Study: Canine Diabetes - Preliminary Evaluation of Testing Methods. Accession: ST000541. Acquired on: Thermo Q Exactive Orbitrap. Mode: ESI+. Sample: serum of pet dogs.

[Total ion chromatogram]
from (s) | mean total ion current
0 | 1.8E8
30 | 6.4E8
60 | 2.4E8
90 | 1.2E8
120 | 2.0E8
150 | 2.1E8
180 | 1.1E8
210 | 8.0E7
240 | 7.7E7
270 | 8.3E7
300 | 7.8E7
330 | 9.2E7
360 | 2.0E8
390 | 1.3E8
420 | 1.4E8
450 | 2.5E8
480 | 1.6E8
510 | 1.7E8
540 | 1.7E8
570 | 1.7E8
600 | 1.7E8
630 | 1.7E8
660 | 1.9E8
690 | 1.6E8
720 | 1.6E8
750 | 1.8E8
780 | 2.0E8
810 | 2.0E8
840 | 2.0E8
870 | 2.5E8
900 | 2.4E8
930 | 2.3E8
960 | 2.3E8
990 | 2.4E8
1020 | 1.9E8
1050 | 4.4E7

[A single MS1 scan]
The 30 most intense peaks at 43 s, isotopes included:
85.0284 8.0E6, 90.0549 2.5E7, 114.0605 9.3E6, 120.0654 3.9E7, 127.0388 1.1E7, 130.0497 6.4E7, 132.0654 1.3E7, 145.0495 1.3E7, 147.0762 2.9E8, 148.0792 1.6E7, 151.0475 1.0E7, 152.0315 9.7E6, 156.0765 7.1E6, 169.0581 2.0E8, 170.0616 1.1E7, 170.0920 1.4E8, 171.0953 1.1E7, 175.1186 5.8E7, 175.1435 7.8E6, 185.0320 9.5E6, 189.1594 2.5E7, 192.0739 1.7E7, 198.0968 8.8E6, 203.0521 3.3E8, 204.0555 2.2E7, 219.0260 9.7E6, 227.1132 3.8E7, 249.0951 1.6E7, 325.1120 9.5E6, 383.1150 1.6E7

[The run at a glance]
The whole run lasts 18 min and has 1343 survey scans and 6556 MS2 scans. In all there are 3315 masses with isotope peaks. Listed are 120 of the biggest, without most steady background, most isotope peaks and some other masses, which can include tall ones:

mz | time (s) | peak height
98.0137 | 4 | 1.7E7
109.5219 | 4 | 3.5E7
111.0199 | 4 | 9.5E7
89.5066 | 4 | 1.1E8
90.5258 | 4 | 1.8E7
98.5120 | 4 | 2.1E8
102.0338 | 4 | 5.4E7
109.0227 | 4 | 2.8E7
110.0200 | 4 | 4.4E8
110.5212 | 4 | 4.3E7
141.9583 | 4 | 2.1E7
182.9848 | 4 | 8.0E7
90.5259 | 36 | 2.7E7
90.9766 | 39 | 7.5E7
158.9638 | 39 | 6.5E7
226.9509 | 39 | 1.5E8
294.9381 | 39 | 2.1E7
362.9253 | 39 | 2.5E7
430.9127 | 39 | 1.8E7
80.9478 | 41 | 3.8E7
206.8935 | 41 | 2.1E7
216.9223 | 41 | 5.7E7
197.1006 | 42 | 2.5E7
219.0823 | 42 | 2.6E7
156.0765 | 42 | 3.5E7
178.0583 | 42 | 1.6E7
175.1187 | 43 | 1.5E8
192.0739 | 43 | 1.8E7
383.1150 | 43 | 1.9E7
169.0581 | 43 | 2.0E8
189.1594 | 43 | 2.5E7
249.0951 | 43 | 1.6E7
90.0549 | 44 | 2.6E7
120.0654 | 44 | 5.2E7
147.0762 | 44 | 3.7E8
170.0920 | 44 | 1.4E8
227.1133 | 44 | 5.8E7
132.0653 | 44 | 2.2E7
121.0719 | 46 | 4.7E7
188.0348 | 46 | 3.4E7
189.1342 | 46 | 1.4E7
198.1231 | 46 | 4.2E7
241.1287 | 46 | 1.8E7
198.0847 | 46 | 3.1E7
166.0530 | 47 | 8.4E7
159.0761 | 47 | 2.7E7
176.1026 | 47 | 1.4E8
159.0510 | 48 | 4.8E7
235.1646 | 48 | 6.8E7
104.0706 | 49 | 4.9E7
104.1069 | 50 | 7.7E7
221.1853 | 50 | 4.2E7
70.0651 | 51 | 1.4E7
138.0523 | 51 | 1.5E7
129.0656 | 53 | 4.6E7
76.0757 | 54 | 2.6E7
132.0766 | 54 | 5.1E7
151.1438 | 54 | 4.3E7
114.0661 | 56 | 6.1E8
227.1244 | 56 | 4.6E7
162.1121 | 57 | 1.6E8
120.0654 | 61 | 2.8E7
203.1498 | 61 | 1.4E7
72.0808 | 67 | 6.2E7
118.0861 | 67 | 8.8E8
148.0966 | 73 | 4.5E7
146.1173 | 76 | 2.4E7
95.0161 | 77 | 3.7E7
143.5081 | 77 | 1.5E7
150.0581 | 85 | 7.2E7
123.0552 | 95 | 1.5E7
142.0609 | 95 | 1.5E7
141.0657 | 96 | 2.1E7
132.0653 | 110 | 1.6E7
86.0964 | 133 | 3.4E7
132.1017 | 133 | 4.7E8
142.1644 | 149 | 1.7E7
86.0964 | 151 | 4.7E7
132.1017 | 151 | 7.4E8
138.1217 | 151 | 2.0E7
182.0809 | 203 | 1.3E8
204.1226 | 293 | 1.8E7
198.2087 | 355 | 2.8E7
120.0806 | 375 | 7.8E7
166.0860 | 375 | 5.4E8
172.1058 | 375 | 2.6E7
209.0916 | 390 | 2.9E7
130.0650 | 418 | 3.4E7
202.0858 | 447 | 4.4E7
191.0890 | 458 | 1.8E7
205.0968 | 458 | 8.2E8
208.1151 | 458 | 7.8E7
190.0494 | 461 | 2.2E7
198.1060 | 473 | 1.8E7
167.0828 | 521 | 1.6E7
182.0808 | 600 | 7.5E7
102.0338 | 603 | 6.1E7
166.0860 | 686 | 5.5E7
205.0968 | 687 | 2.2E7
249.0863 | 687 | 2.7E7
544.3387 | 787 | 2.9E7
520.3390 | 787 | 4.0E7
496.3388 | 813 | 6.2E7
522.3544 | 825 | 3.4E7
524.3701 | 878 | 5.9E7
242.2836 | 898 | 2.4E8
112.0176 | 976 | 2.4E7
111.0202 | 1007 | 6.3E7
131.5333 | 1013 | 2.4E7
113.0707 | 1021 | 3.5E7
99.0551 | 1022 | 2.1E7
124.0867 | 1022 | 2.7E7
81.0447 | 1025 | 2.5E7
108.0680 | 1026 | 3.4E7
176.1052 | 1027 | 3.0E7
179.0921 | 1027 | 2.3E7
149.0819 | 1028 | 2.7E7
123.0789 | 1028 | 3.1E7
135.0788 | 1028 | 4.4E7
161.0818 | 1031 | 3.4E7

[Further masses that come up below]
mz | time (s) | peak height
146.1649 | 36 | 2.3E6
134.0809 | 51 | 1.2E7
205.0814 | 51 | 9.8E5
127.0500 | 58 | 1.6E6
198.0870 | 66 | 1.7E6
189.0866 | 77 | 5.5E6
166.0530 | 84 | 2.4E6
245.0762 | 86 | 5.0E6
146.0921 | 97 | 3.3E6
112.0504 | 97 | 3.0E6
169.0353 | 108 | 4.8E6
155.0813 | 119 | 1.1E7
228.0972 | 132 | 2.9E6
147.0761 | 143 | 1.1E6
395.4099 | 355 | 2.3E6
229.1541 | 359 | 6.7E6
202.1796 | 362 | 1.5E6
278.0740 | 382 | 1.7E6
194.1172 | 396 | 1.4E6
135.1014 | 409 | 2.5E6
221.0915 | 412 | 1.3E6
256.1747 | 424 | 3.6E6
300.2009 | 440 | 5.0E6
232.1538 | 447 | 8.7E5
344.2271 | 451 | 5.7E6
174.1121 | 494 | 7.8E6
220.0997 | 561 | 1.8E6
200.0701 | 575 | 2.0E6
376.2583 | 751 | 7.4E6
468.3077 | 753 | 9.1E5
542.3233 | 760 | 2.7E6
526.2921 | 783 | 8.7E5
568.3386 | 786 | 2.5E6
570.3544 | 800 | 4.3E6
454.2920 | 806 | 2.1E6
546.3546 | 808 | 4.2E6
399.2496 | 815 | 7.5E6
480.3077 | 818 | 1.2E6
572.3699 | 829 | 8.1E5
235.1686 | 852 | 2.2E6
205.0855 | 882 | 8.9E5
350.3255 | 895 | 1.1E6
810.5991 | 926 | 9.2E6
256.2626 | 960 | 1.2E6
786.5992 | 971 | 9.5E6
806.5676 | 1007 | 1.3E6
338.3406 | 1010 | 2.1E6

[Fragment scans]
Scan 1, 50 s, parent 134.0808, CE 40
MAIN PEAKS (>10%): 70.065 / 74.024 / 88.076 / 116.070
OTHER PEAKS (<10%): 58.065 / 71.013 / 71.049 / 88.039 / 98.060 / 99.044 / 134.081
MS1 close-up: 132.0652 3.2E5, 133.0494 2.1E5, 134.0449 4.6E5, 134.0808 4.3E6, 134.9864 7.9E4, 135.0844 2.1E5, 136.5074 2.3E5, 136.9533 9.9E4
[M+H]+ of C5H11NO3; best candidate, uncertain: 2-amino-4-hydroxypentanoic acid, CC(O)CC(N)C(=O)O.
Ranked candidates for C5H11NO3 [M+H]+:
0.61 2-amino-4-hydroxypentanoic acid, CC(O)CC(N)C(=O)O
0.04 CCC(O)C(N)C(=O)O
0.03 2-Amino-4-hydroxy-3-methylbutanoic acid, CC(CO)C(N)C(=O)O
0.32 other
Peak assignments:
58.065 C3H8N+
70.065 C4H8N+
71.013 C3H3O2+
74.024 C2H4NO2+
88.076 C4H10NO+
98.060 C5H8NO+
99.044 C5H7O2+
116.070 C5H10NO2+
134.081 precursor

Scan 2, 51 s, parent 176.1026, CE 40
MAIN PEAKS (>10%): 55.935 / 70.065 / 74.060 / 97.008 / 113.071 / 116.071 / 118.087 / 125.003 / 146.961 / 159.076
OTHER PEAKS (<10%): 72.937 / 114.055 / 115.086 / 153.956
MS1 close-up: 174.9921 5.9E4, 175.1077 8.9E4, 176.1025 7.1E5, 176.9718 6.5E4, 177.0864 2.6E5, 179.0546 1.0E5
Formula C6H13N3O3, ion [M+H]+. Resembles Citrulline (NC(=O)NCCCC(N)C(=O)O) but not peak for peak; possibly an isomer. Compound class: Organic acids and derivatives / Carboxylic acids and derivatives.
Peak assignments:
70.065 C4H8N+
113.071 C5H9N2O+
114.055 C5H8NO2+
115.086 C5H11N2O+
116.071 C5H10NO2+
159.076 C6H11N2O3+

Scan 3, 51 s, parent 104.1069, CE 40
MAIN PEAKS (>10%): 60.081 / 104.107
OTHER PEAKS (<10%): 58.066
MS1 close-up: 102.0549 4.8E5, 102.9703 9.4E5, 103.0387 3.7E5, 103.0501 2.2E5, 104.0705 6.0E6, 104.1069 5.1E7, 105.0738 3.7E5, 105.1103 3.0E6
C5H14NO, seen as [M]+; assigned to Choline, C[N+](C)(C)CCO. Class: Organonitrogen compounds.
Ranked candidates for C5H14NO [M]+:
0.93 Choline, C[N+](C)(C)CCO
0.07 other
Peak assignments:
58.066 C3H8N+ dimethyliminium
60.081 C3H10N+ protonated trimethylamine
104.107 precursor

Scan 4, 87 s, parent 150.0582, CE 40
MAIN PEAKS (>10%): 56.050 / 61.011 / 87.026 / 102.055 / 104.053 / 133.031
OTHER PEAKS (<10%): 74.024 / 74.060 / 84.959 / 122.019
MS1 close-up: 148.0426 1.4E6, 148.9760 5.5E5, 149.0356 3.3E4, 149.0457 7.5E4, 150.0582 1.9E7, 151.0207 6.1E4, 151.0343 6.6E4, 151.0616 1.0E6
[M+H]+ of Methionine (C5H11NO2S); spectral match. CSCCC(N)C(=O)O.
Peak assignments:
56.050 C3H6N+
61.011 C2H5S+
74.024 C2H4NO2+
74.060 C3H8NO+
87.026 C4H7S+
102.055 C4H8NO2+
104.053 C4H10NS+
133.031 C5H9O2S+

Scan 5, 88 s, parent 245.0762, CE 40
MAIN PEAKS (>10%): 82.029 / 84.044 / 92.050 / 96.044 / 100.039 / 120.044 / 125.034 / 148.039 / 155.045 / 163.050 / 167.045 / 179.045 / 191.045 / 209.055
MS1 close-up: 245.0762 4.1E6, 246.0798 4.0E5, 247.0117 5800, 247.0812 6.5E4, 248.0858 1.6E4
Tentative: Pseudouridine (C9H12N2O6, [M+H]+), OCC1OC(c2cnc(O)nc2O)C(O)C1O, or a close isomer.
Peak assignments:
82.029 C4H4NO+
84.044 C4H6NO+
92.050 C6H6N+
96.044 C5H6NO+
120.044 C7H6NO+
125.034 C5H5N2O2+
148.039 C8H6NO2+
155.045 C6H7N2O3+
163.050 C8H7N2O2+
167.045 C7H7N2O3+
179.045 C8H7N2O3+
191.045 C9H7N2O3+

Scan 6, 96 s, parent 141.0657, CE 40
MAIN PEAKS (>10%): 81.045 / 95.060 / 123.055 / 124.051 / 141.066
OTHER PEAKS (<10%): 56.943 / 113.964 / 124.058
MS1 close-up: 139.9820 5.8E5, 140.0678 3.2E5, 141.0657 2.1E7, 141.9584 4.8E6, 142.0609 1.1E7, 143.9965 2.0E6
[M+H]+ of C6H8N2O2; best candidate, uncertain: imidazole propionate, O=C(O)CCc1c[nH]cn1. Class: Azoles.
Ranked candidates for C6H8N2O2 [M+H]+:
0.67 imidazole propionate, O=C(O)CCc1c[nH]cn1
0.11 2-(1,2-dihydropyrazin-2-yl)acetic acid, O=C(O)CC1C=NC=CN1
0.05 2-(1,2-dihydropyrimidin-2-yl)acetic acid, O=C(O)CC1N=CC=CN1
0.17 other
Peak assignments:
81.045 C4H5N2+
95.060 C5H7N2+
123.055 C6H7N2O+
141.066 precursor

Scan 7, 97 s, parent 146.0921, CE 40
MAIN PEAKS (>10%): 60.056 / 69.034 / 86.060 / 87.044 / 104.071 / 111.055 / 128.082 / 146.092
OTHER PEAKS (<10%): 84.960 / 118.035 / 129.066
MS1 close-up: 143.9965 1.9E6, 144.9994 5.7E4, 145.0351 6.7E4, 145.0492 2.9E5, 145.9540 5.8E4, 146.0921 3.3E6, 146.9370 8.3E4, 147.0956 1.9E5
[M+H]+, C5H11N3O2, N=C(N)NCCCC(=O)O, 4-guanidinobutanoic acid [level 2]. Belongs to Carboxylic acids and derivatives.
Peak assignments:
69.034 C4H5O+
86.060 C4H8NO+
87.044 C4H7O2+ (piece *CCCC(=O)O)
104.071 C4H10NO2+
111.055 C5H7N2O+
128.082 C5H10N3O+
129.066 C5H9N2O2+
146.092 precursor

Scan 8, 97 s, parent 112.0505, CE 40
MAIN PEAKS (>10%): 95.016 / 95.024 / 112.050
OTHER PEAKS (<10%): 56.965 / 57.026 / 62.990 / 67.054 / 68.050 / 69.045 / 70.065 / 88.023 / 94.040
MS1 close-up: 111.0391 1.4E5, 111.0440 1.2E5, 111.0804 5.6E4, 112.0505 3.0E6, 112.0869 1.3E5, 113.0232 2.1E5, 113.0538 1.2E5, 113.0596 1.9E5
[M+H]+ of C4H5N3O; best candidate, uncertain: Cytosine, N=c1ccnc(O)[nH]1. Class: Diazines. This scan alone may not settle the call.
Ranked candidates for C4H5N3O [M+H]+:
0.55 Cytosine, N=c1ccnc(O)[nH]1
0.04 1-hydroxypyrimidin-4-imine, N=c1ccn(O)cn1
0.41 other
Peak assignments:
69.045 C3H5N2+
94.040 C4H4N3+
95.024 C4H3N2O+
112.050 precursor

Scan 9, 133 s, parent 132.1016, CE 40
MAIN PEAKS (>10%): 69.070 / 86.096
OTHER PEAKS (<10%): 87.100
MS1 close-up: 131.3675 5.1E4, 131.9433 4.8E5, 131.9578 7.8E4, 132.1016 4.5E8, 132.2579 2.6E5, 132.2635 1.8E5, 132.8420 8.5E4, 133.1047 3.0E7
Likely Isoleucine, CCC(C)C(N)C(=O)O or a close isomer (C6H13NO2, [M+H]+).
Peak assignments:
69.070 C5H9+
86.096 C5H12N+

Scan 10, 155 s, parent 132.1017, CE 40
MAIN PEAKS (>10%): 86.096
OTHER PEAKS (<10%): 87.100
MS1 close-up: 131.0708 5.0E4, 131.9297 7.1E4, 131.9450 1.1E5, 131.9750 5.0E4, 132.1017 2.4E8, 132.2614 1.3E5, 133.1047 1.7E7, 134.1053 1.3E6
[M+H]+ of C6H13NO2; a weak lead is Leucine, CC(C)CC(N)C(=O)O or something close to it.
Peak assignments:
86.096 C5H12N+

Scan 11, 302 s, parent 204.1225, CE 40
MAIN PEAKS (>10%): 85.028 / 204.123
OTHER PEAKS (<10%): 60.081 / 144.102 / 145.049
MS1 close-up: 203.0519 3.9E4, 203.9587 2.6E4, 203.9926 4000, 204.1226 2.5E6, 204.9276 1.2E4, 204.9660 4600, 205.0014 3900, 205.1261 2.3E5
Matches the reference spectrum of Acetylcarnitine. Formula C9H18NO4, ion [M]+, structure CC(=O)OC(CC(=O)O)C[N+](C)(C)C. Shorthand CAR 2:0. Class: Lipids and lipid-like molecules / Fatty Acyls.
Peak assignments:
60.081 C3H10N+ protonated trimethylamine
85.028 C4H5O2+ acylcarnitine marker
144.102 C7H14NO2+
145.049 C6H9O4+ (piece *CC(CC(=O)O)OC(C)=O)
204.123 precursor

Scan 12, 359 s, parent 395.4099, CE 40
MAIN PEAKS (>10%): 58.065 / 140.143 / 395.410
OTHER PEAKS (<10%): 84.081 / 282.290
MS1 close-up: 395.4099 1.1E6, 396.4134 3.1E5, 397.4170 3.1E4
[M+H]+, C24H50N4, CC1(C)CC(NCCCCCCNC2CC(C)(C)NC(C)(C)C2)CC(C)(C)N1, HALS: 61260-55-7 [level 2]. Belongs to Organoheterocyclic compounds.
Peak assignments:
58.065 C3H8N+
84.081 C5H10N+ tetrahydropyridinium (piperidine type)
140.143 C9H18N+ (piece *C1CC(C)(C)NC(C)(C)C1)
282.290 C17H36N3+
395.410 precursor

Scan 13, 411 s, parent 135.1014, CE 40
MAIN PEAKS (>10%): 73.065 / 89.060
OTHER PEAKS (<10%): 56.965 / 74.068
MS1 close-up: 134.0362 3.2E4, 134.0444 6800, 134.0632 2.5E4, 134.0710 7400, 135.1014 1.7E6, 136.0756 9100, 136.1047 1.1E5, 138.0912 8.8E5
Likely 2-(2-Ethoxyethoxy)ethanol, CCOCCOCCO (C6H14O3, [M+H]+). Class: Organooxygen compounds.
Ranked candidates for C6H14O3 [M+H]+:
0.80 2-(2-Ethoxyethoxy)ethanol, CCOCCOCCO
0.20 other
Peak assignments:
73.065 C4H9O+ (piece *CCOCC)
89.060 C4H9O2+

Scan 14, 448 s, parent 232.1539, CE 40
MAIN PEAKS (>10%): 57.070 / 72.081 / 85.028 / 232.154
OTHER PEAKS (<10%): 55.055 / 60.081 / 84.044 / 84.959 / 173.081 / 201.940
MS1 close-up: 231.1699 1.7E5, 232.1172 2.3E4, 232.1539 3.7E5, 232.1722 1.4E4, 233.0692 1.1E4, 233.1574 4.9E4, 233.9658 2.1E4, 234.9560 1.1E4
[M+H]+ of CAR 4:0, C11H21NO4 (rule-based lipid annotation).
Peak assignments:
55.055 C4H7+
57.070 C4H9+
60.081 C3H10N+
72.081 C4H10N+
84.044 C4H6NO+
85.028 C4H5O2+
232.154 precursor

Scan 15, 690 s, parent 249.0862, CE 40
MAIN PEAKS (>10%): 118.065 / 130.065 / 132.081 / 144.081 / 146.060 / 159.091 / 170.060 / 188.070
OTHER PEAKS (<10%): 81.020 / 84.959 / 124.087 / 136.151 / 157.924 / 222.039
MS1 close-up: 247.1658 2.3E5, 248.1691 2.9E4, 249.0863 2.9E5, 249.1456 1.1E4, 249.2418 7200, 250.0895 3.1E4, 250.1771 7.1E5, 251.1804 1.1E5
[M+H]+ of C12H12N2O4; best candidate, uncertain: 2-(carboxyamino)-3-(1H-indol-3-yl)propanoic acid, O=C(O)NC(Cc1c[nH]c2ccccc12)C(=O)O. Class: Carboxylic acids and derivatives.
Ranked candidates for C12H12N2O4 [M+H]+:
0.62 2-(carboxyamino)-3-(1H-indol-3-yl)propanoic acid, O=C(O)NC(Cc1c[nH]c2ccccc12)C(=O)O
0.03 3-(2-amino-2-carboxyethyl)indole-1-carboxylic acid, NC(Cc1cn(C(=O)O)c2ccccc12)C(=O)O
0.35 other
Peak assignments:
118.065 C8H8N+
130.065 C9H8N+
132.081 C9H10N+
144.081 C10H10N+
146.060 C9H8NO+
159.091 C10H11N2+
170.060 C11H8NO+
188.070 C11H10NO2+

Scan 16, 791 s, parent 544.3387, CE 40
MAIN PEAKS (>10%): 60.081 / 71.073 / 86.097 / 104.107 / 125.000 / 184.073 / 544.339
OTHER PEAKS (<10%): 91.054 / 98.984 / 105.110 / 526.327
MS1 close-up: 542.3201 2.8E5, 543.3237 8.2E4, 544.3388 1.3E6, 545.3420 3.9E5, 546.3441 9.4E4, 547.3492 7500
[M+H]+ of LPC 20:4, C28H50NO7P (rule-based lipid annotation).
Peak assignments:
60.081 C3H10N+
86.097 C5H12N+
98.984 H4O4P+
104.107 C5H14NO+
125.000 C2H6O4P+
184.073 C5H15NO4P+
526.327 C28H49NO6P+
544.339 precursor

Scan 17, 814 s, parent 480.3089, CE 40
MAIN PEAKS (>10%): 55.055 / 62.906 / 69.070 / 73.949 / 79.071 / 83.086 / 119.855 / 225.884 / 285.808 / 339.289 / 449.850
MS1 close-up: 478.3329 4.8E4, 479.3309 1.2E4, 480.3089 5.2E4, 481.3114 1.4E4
lysophosphatidylethanolamine; LPE 18:1; C23H46NO7P; [M+H]+.
Peak assignments:
55.055 C4H7+
69.070 C5H9+
83.086 C6H11+
339.289 C21H39O3+

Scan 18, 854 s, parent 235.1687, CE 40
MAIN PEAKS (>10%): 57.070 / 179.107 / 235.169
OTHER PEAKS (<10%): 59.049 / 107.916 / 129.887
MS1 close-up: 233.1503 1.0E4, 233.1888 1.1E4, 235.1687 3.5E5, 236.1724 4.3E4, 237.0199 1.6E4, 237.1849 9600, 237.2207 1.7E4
[M+H]+ of C15H22O2; a weak lead is 3,5-Ditert-butyl-4-hydroxybenzaldehyde, CC(C)(C)c1cc(C=O)cc(C(C)(C)C)c1O or something close to it.
Ranked candidates for C15H22O2 [M+H]+:
0.47 3,5-Ditert-butyl-4-hydroxybenzaldehyde, CC(C)(C)c1cc(C=O)cc(C(C)(C)C)c1O
0.15 3,5-Di-tert-butylsalicylaldehyde, CC(C)(C)c1cc(C=O)c(O)c(C(C)(C)C)c1
0.06 2-methylpropyl 4-tert-butylbenzoate, CC(C)COC(=O)c1ccc(C(C)(C)C)cc1
0.32 other
Peak assignments:
57.070 C4H9+
59.049 C3H7O+
179.107 C11H15O2+
235.169 precursor

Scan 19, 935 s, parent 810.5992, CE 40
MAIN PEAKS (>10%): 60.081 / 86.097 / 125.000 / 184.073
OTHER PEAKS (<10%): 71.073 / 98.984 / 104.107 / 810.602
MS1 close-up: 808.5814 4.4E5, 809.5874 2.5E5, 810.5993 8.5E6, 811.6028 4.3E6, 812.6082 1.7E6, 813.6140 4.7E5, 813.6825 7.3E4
PC 38:4, C46H84NO8P, [M+H]+; phosphatidylcholine by its class-specific fragments.
Peak assignments:
60.081 C3H10N+
86.097 C5H12N+
98.984 H4O4P+
125.000 C2H6O4P+
184.073 C5H15NO4P+
810.602 precursor

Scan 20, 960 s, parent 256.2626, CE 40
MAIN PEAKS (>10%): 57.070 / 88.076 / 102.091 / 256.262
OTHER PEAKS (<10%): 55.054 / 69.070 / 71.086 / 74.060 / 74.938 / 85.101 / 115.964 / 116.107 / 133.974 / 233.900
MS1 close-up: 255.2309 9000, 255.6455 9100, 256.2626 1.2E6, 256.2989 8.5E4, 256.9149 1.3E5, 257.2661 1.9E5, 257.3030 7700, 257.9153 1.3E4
Likely Palmitamide, CCCCCCCCCCCCCCCC(N)=O or a close isomer (C16H33NO, [M+H]+). Class: Fatty Acyls.
Peak assignments:
55.054 C4H7+
57.070 C4H9+
69.070 C5H9+
71.086 C5H11+
74.060 C3H8NO+
85.101 C6H13+
88.076 C4H10NO+
102.091 C5H12NO+
116.107 C6H14NO+
256.262 precursor

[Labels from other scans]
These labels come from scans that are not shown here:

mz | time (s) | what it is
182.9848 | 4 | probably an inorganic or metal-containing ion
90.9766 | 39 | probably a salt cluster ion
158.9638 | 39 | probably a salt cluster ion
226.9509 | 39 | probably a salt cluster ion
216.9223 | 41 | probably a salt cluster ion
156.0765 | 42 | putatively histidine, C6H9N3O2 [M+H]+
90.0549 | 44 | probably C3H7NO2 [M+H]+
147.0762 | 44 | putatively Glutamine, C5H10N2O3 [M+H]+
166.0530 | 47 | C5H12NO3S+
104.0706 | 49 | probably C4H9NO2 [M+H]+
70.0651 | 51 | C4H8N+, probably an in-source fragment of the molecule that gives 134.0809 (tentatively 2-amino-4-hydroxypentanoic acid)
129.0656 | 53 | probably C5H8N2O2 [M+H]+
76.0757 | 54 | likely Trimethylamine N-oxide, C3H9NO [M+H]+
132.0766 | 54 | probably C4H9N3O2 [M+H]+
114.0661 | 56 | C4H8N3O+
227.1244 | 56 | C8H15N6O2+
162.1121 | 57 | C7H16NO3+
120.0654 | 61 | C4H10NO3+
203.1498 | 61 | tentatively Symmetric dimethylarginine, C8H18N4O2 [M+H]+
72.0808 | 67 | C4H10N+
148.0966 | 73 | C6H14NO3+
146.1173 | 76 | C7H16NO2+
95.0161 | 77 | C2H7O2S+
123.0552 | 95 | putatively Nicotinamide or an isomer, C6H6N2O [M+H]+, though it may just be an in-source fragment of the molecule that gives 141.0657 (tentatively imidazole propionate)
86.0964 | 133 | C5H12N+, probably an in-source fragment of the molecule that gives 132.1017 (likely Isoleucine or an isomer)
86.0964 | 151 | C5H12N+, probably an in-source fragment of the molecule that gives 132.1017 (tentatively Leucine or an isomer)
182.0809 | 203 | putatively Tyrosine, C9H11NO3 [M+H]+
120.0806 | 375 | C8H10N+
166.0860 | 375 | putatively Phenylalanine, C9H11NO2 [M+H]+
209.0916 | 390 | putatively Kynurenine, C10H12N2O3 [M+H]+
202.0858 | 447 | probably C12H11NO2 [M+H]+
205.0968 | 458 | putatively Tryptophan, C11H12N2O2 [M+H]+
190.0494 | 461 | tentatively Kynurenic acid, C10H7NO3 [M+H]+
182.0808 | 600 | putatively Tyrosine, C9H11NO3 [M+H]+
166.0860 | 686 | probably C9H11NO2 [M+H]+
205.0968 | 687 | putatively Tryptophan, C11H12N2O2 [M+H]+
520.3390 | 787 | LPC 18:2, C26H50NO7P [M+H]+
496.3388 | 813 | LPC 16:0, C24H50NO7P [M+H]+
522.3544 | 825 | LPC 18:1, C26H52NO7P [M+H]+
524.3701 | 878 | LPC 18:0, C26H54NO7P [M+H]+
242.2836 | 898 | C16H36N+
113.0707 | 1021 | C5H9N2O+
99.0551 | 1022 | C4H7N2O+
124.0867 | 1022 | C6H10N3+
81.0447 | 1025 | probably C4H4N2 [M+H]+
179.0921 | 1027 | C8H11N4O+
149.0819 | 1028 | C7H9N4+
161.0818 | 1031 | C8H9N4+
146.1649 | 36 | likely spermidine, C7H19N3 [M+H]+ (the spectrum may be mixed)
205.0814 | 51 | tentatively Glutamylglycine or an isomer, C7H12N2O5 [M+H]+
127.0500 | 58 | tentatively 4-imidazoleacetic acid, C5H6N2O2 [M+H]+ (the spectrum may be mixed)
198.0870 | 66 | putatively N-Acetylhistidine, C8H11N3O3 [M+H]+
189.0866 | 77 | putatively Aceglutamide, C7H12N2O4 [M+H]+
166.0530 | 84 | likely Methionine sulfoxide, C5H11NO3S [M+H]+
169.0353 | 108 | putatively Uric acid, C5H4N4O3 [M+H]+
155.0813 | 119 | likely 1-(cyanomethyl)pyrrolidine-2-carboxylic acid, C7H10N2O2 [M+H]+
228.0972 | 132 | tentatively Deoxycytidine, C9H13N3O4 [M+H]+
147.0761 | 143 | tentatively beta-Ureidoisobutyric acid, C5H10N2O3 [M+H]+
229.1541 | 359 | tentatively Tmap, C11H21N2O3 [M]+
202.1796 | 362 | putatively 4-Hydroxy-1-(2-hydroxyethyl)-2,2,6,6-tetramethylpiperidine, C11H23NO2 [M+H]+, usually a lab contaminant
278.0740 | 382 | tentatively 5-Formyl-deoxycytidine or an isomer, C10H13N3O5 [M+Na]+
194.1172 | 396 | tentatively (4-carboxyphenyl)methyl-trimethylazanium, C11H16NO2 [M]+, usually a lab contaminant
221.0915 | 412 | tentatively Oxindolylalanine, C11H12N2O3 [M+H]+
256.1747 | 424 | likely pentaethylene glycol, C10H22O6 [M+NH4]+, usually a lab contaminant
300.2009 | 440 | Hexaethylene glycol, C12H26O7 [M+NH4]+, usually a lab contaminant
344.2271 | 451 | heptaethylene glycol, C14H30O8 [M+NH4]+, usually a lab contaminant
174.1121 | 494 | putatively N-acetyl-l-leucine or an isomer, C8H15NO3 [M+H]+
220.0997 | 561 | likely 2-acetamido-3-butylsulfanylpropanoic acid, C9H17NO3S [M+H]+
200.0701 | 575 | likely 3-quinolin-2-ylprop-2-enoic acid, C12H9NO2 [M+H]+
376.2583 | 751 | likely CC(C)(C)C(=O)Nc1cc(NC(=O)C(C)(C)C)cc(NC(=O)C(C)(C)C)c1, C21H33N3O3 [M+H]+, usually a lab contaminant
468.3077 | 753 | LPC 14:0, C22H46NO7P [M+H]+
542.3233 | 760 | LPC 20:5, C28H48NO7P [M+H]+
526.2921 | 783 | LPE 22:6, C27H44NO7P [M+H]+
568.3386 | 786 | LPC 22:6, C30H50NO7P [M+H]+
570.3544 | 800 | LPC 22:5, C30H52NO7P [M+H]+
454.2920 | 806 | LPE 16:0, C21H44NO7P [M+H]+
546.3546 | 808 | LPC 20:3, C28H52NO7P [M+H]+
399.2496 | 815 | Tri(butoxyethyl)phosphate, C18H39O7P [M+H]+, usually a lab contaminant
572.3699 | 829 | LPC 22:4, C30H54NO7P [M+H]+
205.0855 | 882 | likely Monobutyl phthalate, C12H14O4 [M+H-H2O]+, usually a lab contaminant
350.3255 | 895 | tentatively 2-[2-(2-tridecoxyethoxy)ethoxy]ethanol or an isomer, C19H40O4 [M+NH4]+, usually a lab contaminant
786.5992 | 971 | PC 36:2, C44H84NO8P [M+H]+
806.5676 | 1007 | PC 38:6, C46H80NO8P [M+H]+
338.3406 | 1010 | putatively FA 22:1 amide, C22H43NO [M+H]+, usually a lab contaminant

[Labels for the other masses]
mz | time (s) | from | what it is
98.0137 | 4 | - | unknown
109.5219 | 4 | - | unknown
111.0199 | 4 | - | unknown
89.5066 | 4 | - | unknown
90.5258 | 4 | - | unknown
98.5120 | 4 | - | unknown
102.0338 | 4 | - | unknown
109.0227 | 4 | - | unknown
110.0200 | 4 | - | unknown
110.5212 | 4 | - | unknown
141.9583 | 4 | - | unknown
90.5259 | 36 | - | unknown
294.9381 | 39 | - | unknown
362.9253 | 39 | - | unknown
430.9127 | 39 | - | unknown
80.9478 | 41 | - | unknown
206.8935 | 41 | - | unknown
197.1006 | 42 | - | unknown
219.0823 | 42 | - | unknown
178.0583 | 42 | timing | probably [M+Na]+ of the molecule that gives 156.0765 (putatively histidine)
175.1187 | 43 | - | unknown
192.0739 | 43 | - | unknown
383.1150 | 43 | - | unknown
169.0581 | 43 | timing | probably [M+Na]+ of the molecule that gives 147.0762 (putatively Glutamine)
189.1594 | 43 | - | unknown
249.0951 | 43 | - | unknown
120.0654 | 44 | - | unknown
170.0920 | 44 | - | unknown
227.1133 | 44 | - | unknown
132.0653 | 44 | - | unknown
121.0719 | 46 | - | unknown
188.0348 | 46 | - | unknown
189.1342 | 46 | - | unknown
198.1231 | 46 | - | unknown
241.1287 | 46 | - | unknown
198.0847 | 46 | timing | probably [M+Na]+ of the molecule that gives 176.1026 (tentatively Citrulline or an isomer)
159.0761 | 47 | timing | probably [M+H-NH3]+ of the molecule that gives 176.1026 (tentatively Citrulline or an isomer)
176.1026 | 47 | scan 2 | tentatively Citrulline or an isomer, C6H13N3O3 [M+H]+
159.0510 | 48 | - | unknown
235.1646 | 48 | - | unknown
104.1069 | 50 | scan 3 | Choline, C5H14NO [M]+
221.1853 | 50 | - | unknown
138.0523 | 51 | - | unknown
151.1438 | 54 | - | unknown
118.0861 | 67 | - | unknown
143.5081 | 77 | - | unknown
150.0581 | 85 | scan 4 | putatively Methionine, C5H11NO2S [M+H]+
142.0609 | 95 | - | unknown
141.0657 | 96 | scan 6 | tentatively imidazole propionate, C6H8N2O2 [M+H]+
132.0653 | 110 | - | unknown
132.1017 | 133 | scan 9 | likely Isoleucine or an isomer, C6H13NO2 [M+H]+
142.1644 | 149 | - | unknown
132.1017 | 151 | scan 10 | tentatively Leucine or an isomer, C6H13NO2 [M+H]+
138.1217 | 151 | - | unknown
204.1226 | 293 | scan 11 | putatively Acetylcarnitine, C9H18NO4 [M]+
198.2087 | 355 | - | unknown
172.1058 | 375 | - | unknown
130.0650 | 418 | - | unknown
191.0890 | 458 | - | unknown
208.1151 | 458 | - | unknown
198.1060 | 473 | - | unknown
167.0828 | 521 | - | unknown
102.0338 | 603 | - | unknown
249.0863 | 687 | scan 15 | tentatively 2-(carboxyamino)-3-(1H-indol-3-yl)propanoic acid, C12H12N2O4 [M+H]+
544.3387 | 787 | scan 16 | LPC 20:4, C28H50NO7P [M+H]+
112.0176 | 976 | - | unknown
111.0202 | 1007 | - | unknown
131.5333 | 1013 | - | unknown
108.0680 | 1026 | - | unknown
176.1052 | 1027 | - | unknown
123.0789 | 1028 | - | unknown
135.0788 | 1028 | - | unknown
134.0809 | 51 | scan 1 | tentatively 2-amino-4-hydroxypentanoic acid, C5H11NO3 [M+H]+
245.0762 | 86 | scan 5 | tentatively Pseudouridine or an isomer, C9H12N2O6 [M+H]+
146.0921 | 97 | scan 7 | putatively 4-guanidinobutanoic acid, C5H11N3O2 [M+H]+
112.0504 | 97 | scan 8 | tentatively Cytosine, C4H5N3O [M+H]+
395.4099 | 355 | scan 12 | putatively HALS: 61260-55-7, C24H50N4 [M+H]+, usually a lab contaminant
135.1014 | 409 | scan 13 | likely 2-(2-Ethoxyethoxy)ethanol, C6H14O3 [M+H]+, usually a lab contaminant
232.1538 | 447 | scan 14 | CAR 4:0, C11H21NO4 [M+H]+
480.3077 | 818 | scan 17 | LPE 18:1, C23H46NO7P [M+H]+
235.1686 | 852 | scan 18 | tentatively 3,5-Ditert-butyl-4-hydroxybenzaldehyde or an isomer, C15H22O2 [M+H]+, usually a lab contaminant
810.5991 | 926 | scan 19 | PC 38:4, C46H84NO8P [M+H]+
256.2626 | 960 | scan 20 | likely Palmitamide or an isomer, C16H33NO [M+H]+, usually a lab contaminant

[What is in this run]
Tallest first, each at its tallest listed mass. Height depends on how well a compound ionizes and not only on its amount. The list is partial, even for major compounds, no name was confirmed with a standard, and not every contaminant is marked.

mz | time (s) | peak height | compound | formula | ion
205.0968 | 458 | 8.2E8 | putatively Tryptophan | C11H12N2O2 | [M+H]+
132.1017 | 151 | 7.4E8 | tentatively Leucine or an isomer | C6H13NO2 | [M+H]+
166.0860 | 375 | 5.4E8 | putatively Phenylalanine | C9H11NO2 | [M+H]+
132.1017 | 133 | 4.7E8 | likely Isoleucine or an isomer | C6H13NO2 | [M+H]+
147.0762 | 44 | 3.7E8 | putatively Glutamine | C5H10N2O3 | [M+H]+
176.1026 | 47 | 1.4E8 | tentatively Citrulline or an isomer | C6H13N3O3 | [M+H]+
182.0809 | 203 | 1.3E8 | putatively Tyrosine | C9H11NO3 | [M+H]+
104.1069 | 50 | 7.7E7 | Choline | C5H14NO | [M]+
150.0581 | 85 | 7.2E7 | putatively Methionine | C5H11NO2S | [M+H]+
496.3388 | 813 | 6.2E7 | LPC 16:0 | C24H50NO7P | [M+H]+
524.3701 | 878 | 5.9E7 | LPC 18:0 | C26H54NO7P | [M+H]+
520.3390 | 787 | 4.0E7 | LPC 18:2 | C26H50NO7P | [M+H]+
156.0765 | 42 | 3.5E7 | putatively histidine | C6H9N3O2 | [M+H]+
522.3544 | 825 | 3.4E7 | LPC 18:1 | C26H52NO7P | [M+H]+
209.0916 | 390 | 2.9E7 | putatively Kynurenine | C10H12N2O3 | [M+H]+
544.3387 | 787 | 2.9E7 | LPC 20:4 | C28H50NO7P | [M+H]+
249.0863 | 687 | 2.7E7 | tentatively 2-(carboxyamino)-3-(1H-indol-3-yl)propanoic acid | C12H12N2O4 | [M+H]+
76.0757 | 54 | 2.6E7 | likely Trimethylamine N-oxide | C3H9NO | [M+H]+
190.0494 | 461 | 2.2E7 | tentatively Kynurenic acid | C10H7NO3 | [M+H]+
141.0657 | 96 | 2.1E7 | tentatively imidazole propionate | C6H8N2O2 | [M+H]+
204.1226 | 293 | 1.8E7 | putatively Acetylcarnitine | C9H18NO4 | [M]+
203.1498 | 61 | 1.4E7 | tentatively Symmetric dimethylarginine | C8H18N4O2 | [M+H]+
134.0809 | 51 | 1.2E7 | tentatively 2-amino-4-hydroxypentanoic acid | C5H11NO3 | [M+H]+
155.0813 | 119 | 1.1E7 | likely 1-(cyanomethyl)pyrrolidine-2-carboxylic acid | C7H10N2O2 | [M+H]+
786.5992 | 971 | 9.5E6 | PC 36:2 | C44H84NO8P | [M+H]+
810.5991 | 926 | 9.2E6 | PC 38:4 | C46H84NO8P | [M+H]+
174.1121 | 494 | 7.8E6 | putatively N-acetyl-l-leucine or an isomer | C8H15NO3 | [M+H]+
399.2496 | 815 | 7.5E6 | Tri(butoxyethyl)phosphate, usually a lab contaminant | C18H39O7P | [M+H]+
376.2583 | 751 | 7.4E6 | likely CC(C)(C)C(=O)Nc1cc(NC(=O)C(C)(C)C)cc(NC(=O)C(C)(C)C)c1, usually a lab contaminant | C21H33N3O3 | [M+H]+
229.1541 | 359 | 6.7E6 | tentatively Tmap | C11H21N2O3 | [M]+
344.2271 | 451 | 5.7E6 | heptaethylene glycol, usually a lab contaminant | C14H30O8 | [M+NH4]+
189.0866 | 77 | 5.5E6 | putatively Aceglutamide | C7H12N2O4 | [M+H]+
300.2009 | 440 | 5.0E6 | Hexaethylene glycol, usually a lab contaminant | C12H26O7 | [M+NH4]+
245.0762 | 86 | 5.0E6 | tentatively Pseudouridine or an isomer | C9H12N2O6 | [M+H]+
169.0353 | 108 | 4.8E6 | putatively Uric acid | C5H4N4O3 | [M+H]+
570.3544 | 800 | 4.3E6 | LPC 22:5 | C30H52NO7P | [M+H]+
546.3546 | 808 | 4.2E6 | LPC 20:3 | C28H52NO7P | [M+H]+
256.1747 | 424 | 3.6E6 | likely pentaethylene glycol, usually a lab contaminant | C10H22O6 | [M+NH4]+
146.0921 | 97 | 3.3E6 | putatively 4-guanidinobutanoic acid | C5H11N3O2 | [M+H]+
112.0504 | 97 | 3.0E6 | tentatively Cytosine | C4H5N3O | [M+H]+
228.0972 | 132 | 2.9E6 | tentatively Deoxycytidine | C9H13N3O4 | [M+H]+
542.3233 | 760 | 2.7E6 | LPC 20:5 | C28H48NO7P | [M+H]+
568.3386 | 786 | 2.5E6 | LPC 22:6 | C30H50NO7P | [M+H]+
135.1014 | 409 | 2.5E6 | likely 2-(2-Ethoxyethoxy)ethanol, usually a lab contaminant | C6H14O3 | [M+H]+
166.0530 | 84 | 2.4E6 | likely Methionine sulfoxide | C5H11NO3S | [M+H]+
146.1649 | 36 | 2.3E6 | likely spermidine (the spectrum may be mixed) | C7H19N3 | [M+H]+
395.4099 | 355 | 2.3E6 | putatively HALS: 61260-55-7, usually a lab contaminant | C24H50N4 | [M+H]+
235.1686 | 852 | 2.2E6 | tentatively 3,5-Ditert-butyl-4-hydroxybenzaldehyde or an isomer, usually a lab contaminant | C15H22O2 | [M+H]+
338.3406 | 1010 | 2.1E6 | putatively FA 22:1 amide, usually a lab contaminant | C22H43NO | [M+H]+
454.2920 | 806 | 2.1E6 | LPE 16:0 | C21H44NO7P | [M+H]+
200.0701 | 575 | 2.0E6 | likely 3-quinolin-2-ylprop-2-enoic acid | C12H9NO2 | [M+H]+
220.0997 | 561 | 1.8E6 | likely 2-acetamido-3-butylsulfanylpropanoic acid | C9H17NO3S | [M+H]+
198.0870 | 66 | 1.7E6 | putatively N-Acetylhistidine | C8H11N3O3 | [M+H]+
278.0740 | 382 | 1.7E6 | tentatively 5-Formyl-deoxycytidine or an isomer | C10H13N3O5 | [M+Na]+
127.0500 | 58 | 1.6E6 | tentatively 4-imidazoleacetic acid (the spectrum may be mixed) | C5H6N2O2 | [M+H]+
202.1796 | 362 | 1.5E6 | putatively 4-Hydroxy-1-(2-hydroxyethyl)-2,2,6,6-tetramethylpiperidine, usually a lab contaminant | C11H23NO2 | [M+H]+
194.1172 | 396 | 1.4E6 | tentatively (4-carboxyphenyl)methyl-trimethylazanium, usually a lab contaminant | C11H16NO2 | [M]+
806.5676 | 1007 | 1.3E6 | PC 38:6 | C46H80NO8P | [M+H]+
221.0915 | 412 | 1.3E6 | tentatively Oxindolylalanine | C11H12N2O3 | [M+H]+
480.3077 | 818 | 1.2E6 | LPE 18:1 | C23H46NO7P | [M+H]+
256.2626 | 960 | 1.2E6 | likely Palmitamide or an isomer, usually a lab contaminant | C16H33NO | [M+H]+
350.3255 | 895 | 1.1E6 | tentatively 2-[2-(2-tridecoxyethoxy)ethoxy]ethanol or an isomer, usually a lab contaminant | C19H40O4 | [M+NH4]+
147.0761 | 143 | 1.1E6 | tentatively beta-Ureidoisobutyric acid | C5H10N2O3 | [M+H]+
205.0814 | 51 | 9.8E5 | tentatively Glutamylglycine or an isomer | C7H12N2O5 | [M+H]+
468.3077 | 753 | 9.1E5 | LPC 14:0 | C22H46NO7P | [M+H]+
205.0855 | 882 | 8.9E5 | likely Monobutyl phthalate, usually a lab contaminant | C12H14O4 | [M+H-H2O]+
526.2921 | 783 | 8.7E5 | LPE 22:6 | C27H44NO7P | [M+H]+
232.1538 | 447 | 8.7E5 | CAR 4:0 | C11H21NO4 | [M+H]+
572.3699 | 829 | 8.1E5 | LPC 22:4 | C30H54NO7P | [M+H]+